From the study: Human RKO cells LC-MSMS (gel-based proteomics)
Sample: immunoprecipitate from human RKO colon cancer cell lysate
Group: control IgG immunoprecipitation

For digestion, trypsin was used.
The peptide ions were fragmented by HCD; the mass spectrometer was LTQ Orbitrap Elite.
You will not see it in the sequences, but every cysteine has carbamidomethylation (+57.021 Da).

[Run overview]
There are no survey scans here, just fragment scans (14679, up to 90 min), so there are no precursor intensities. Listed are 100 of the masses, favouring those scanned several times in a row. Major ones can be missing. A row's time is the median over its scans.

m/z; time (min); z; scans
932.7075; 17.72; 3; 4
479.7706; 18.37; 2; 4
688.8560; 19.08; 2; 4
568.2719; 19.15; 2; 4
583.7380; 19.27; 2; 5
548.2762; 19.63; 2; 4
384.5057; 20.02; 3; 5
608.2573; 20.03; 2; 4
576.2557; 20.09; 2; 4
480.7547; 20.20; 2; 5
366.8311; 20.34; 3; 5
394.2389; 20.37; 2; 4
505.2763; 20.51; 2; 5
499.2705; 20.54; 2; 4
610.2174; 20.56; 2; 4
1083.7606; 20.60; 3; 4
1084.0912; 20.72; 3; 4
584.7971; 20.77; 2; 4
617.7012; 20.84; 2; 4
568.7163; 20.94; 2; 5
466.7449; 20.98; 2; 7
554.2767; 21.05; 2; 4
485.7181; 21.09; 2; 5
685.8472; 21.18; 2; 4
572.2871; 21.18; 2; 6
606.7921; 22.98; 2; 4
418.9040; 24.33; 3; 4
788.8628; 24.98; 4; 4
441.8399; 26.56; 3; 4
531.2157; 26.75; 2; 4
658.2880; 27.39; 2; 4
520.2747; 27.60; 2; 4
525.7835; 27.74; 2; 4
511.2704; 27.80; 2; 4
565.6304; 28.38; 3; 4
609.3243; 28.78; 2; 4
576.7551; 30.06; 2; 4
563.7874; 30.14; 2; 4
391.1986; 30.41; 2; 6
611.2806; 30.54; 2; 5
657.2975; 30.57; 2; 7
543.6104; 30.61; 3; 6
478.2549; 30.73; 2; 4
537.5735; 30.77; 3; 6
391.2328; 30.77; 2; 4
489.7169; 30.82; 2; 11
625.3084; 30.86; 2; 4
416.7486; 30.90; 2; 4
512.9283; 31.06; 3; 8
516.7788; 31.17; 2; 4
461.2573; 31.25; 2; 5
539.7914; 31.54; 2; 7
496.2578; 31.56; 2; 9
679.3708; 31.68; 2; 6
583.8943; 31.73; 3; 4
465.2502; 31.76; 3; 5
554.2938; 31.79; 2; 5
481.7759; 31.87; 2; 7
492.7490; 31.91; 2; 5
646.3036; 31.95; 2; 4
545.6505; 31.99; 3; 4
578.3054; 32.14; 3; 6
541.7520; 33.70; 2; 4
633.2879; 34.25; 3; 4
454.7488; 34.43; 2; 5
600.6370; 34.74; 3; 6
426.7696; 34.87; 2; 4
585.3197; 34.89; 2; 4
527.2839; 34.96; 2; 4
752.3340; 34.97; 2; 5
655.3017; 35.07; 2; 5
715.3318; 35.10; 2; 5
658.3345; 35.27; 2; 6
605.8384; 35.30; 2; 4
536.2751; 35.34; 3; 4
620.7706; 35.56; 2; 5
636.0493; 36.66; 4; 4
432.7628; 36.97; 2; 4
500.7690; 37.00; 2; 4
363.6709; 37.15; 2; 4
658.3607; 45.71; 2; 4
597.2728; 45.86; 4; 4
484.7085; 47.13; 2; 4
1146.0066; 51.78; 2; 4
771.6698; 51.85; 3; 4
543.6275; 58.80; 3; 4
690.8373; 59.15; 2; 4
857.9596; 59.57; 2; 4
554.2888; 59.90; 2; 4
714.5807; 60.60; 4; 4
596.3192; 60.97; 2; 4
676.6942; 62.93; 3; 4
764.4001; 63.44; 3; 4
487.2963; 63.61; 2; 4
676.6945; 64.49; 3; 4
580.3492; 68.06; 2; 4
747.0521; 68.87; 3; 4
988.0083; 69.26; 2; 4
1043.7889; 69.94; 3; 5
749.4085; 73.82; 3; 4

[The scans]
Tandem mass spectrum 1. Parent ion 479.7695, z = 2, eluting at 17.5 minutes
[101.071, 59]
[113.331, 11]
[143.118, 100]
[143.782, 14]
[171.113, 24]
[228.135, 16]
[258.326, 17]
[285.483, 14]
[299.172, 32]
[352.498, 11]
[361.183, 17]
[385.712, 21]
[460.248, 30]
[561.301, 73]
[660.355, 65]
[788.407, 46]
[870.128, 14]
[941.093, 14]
Best candidate: AVQVTVGER
Posterior probability: 99%
Assignments: [(361.183, "y3"), (460.248, "y4"), (561.301, "y5"), (660.355, "y6"), (171.113, "b2"), (299.172, "b3"), (385.712, "y7-H2O^2"), (143.118, "a2"), (228.135, "VQ internal"), (101.071, "imm. Q")]

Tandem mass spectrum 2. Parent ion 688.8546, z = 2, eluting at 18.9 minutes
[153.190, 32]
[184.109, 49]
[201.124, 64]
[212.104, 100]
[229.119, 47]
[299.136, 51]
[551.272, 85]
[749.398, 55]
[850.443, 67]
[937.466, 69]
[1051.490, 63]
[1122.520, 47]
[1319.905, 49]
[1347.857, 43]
Best candidate: VEPNSTVVSTSTR
Posterior probability: 90%
Assignments: [(551.272, "y5"), (749.398, "y7"), (850.443, "y8"), (937.466, "y9"), (1051.490, "y10"), (229.119, "b2"), (201.124, "a2")]

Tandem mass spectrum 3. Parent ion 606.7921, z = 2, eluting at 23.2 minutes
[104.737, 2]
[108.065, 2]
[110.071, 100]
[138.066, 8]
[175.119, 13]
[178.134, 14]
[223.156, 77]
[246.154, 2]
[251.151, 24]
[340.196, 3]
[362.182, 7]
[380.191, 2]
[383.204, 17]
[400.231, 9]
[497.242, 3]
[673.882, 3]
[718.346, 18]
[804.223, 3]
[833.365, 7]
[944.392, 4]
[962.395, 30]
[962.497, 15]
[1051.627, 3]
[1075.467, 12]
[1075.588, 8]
Best candidate: HIEDGFNPGAR
Posterior probability: 99%
Assignments: [(175.119, "y1"), (246.154, "y2"), (400.231, "y4"), (718.346, "y7"), (833.365, "y8"), (962.395, "y9"), (251.151, "b2"), (380.191, "b3"), (383.204, "y4-NH3"), (497.242, "y5-NH3"), (944.392, "y9-H2O"), (362.182, "b3-H2O"), (223.156, "a2"), (110.071, "imm. H")]

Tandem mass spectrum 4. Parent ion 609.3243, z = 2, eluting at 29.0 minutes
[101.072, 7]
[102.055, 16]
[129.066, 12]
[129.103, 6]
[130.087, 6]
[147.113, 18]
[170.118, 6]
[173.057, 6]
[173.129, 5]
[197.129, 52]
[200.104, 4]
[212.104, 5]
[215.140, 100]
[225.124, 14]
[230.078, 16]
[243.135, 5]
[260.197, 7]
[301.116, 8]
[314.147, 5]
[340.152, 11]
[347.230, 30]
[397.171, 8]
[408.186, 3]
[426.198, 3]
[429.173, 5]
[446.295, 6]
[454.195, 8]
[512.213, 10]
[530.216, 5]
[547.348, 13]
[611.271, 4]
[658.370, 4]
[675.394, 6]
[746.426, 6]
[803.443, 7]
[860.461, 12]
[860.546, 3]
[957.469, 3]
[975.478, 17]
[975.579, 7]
Best candidate: EIDGGAQTVSLK
Posterior probability: 99%
Assignments: [(147.113, "y1"), (260.197, "y2"), (347.230, "y3"), (446.295, "y4"), (547.348, "y5"), (675.394, "y6"), (746.426, "y7"), (803.443, "y8"), (860.461, "y9"), (975.478, "y10"), (243.135, "b2"), (129.103, "y1-H2O"), (130.087, "y1-NH3"), (658.370, "y6-NH3"), (957.469, "y10-H2O"), (225.124, "b2-H2O"), (340.152, "b3-H2O"), (397.171, "b4-H2O"), (454.195, "b5-H2O"), (102.055, "a1"), (215.140, "a2"), (129.066, "GA internal"), (173.057, "DG internal"), (200.104, "AQ internal"), (230.078, "DGG internal"), (301.116, "DGGA internal"), (314.147, "GGAQ internal"), (101.072, "imm. Q")]

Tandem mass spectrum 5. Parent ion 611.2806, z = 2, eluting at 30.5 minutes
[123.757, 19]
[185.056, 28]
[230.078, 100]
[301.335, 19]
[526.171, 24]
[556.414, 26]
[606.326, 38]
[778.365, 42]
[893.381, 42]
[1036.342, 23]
Best candidate: DNVDGDGVQFR
Posterior probability: 90%
Assignments: [(606.326, "y5"), (778.365, "y7"), (893.381, "y8"), (230.078, "b2")]

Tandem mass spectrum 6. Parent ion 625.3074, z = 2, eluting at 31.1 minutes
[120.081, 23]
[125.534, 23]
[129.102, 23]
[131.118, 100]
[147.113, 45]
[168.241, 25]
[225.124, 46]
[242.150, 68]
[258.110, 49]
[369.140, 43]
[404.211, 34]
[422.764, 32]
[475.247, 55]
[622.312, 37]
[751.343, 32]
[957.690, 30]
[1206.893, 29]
Best candidate: LQEQEFADAAK
Posterior probability: 99%
Assignments: [(147.113, "y1"), (404.211, "y4"), (475.247, "y5"), (622.312, "y6"), (751.343, "y7"), (242.150, "b2"), (129.102, "y1-H2O"), (225.124, "b2-NH3"), (258.110, "QE internal"), (120.081, "imm. F")]

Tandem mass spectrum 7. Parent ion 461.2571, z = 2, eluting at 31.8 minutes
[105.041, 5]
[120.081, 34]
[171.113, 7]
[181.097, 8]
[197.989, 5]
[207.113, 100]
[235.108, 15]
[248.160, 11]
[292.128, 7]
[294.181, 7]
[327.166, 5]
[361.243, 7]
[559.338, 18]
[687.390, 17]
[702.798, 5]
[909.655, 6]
Best candidate: SFGAPTITK
Posterior probability: 99%
Assignments: [(248.160, "y2"), (361.243, "y3"), (559.338, "y5"), (687.390, "y7"), (235.108, "b2"), (292.128, "b3"), (207.113, "a2"), (327.166, "GAPT internal"), (120.081, "imm. F")]

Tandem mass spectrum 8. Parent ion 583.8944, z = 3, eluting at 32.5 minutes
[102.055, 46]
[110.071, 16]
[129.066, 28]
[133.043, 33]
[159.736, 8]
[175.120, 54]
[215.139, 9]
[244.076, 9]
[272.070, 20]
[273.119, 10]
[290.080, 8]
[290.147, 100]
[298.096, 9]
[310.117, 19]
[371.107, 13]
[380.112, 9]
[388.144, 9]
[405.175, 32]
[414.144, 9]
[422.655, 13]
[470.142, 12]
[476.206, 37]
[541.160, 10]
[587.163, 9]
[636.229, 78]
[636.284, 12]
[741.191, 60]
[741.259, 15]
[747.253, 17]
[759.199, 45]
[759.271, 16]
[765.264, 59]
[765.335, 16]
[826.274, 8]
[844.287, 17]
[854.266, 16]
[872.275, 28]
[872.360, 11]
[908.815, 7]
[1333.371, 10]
Best candidate: ECCHGDLLECADDR
Posterior probability: 99%
Assignments: [(175.120, "y1"), (290.147, "y2"), (405.175, "y3"), (476.206, "y4"), (636.229, "y5"), (765.264, "y6"), (290.080, "b2"), (587.163, "b4"), (759.199, "b6"), (380.112, "b6^2"), (872.275, "b7"), (273.119, "y2-NH3"), (388.144, "y3-NH3"), (310.117, "y5-NH3^2"), (747.253, "y6-H2O"), (272.070, "b2-H2O"), (741.191, "b6-H2O"), (371.107, "b6-H2O^2"), (854.266, "b7-H2O"), (102.055, "a1"), (298.096, "CH internal"), (470.142, "CHGD internal"), (110.071, "imm. H"), (133.043, "imm. C(cam)")]

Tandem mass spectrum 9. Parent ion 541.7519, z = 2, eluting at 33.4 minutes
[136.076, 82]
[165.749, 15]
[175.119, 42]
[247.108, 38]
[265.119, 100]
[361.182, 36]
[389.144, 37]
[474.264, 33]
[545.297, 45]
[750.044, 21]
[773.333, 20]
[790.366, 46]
Best candidate: EYNMALGER
Posterior probability: 99%
Assignments: [(175.119, "y1"), (361.182, "y3"), (474.264, "y4"), (545.297, "y5"), (790.366, "y7"), (773.333, "y7-NH3"), (389.144, "b3-H2O"), (265.119, "a2"), (136.076, "imm. Y")]

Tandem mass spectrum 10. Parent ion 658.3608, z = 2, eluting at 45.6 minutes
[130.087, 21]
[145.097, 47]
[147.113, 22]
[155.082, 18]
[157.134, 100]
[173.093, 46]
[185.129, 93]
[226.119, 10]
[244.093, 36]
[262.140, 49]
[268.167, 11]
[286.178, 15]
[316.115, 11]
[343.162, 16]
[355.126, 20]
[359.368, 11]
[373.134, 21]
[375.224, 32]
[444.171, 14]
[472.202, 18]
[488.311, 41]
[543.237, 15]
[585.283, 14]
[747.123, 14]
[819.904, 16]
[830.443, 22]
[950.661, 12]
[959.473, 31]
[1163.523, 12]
Best candidate: IATAEDQVLLDK
Posterior probability: 99%
Assignments: [(147.113, "y1"), (262.140, "y2"), (375.224, "y3"), (488.311, "y4"), (185.129, "b2"), (286.178, "b3"), (130.087, "y1-NH3"), (268.167, "b3-H2O"), (157.134, "a2"), (145.097, "AT-CO internal"), (155.082, "AT-H2O internal"), (173.093, "AT internal"), (244.093, "DQ internal"), (316.115, "AED internal"), (343.162, "DQV internal"), (355.126, "EDQ-H2O internal"), (373.134, "EDQ internal"), (444.171, "AEDQ internal"), (472.202, "EDQV internal")]

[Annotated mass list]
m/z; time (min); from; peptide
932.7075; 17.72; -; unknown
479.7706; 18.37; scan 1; AVQVTVGER
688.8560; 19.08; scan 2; VEPNSTVVSTSTR
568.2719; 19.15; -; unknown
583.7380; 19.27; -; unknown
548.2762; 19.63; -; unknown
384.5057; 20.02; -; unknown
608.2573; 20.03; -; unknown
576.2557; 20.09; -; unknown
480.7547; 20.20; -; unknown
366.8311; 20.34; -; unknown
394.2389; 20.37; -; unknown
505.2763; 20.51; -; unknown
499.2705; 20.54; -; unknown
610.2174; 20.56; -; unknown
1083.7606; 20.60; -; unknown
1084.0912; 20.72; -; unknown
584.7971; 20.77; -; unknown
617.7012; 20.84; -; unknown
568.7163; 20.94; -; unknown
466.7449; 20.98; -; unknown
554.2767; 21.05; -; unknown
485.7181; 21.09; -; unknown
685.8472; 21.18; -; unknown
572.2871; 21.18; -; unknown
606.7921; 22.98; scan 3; HIEDGFNPGAR
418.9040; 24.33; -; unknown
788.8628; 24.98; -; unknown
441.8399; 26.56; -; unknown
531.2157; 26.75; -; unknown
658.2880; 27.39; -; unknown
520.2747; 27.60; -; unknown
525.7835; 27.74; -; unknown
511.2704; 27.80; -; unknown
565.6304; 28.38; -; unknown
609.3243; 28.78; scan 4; EIDGGAQTVSLK
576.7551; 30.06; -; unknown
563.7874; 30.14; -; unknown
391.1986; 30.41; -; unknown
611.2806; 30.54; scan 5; DNVDGDGVQFR
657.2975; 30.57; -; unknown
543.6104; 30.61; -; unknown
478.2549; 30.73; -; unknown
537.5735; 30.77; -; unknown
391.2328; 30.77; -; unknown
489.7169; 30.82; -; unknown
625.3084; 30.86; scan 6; LQEQEFADAAK
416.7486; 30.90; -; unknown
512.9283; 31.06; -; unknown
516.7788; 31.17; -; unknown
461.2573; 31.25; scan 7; SFGAPTITK
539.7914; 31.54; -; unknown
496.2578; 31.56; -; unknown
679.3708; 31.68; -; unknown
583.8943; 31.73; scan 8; ECCHGDLLECADDR
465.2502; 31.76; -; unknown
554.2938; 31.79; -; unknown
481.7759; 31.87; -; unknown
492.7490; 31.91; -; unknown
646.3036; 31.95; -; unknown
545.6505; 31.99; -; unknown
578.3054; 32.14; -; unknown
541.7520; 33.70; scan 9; EYNMALGER
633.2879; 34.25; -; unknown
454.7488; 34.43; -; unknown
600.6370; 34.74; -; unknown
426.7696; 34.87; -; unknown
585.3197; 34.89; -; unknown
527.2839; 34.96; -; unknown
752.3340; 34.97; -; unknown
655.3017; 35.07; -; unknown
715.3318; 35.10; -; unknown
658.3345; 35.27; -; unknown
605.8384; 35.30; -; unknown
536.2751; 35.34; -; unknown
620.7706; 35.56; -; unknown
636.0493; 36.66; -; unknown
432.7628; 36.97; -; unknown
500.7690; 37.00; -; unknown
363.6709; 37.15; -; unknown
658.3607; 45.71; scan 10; IATAEDQVLLDK
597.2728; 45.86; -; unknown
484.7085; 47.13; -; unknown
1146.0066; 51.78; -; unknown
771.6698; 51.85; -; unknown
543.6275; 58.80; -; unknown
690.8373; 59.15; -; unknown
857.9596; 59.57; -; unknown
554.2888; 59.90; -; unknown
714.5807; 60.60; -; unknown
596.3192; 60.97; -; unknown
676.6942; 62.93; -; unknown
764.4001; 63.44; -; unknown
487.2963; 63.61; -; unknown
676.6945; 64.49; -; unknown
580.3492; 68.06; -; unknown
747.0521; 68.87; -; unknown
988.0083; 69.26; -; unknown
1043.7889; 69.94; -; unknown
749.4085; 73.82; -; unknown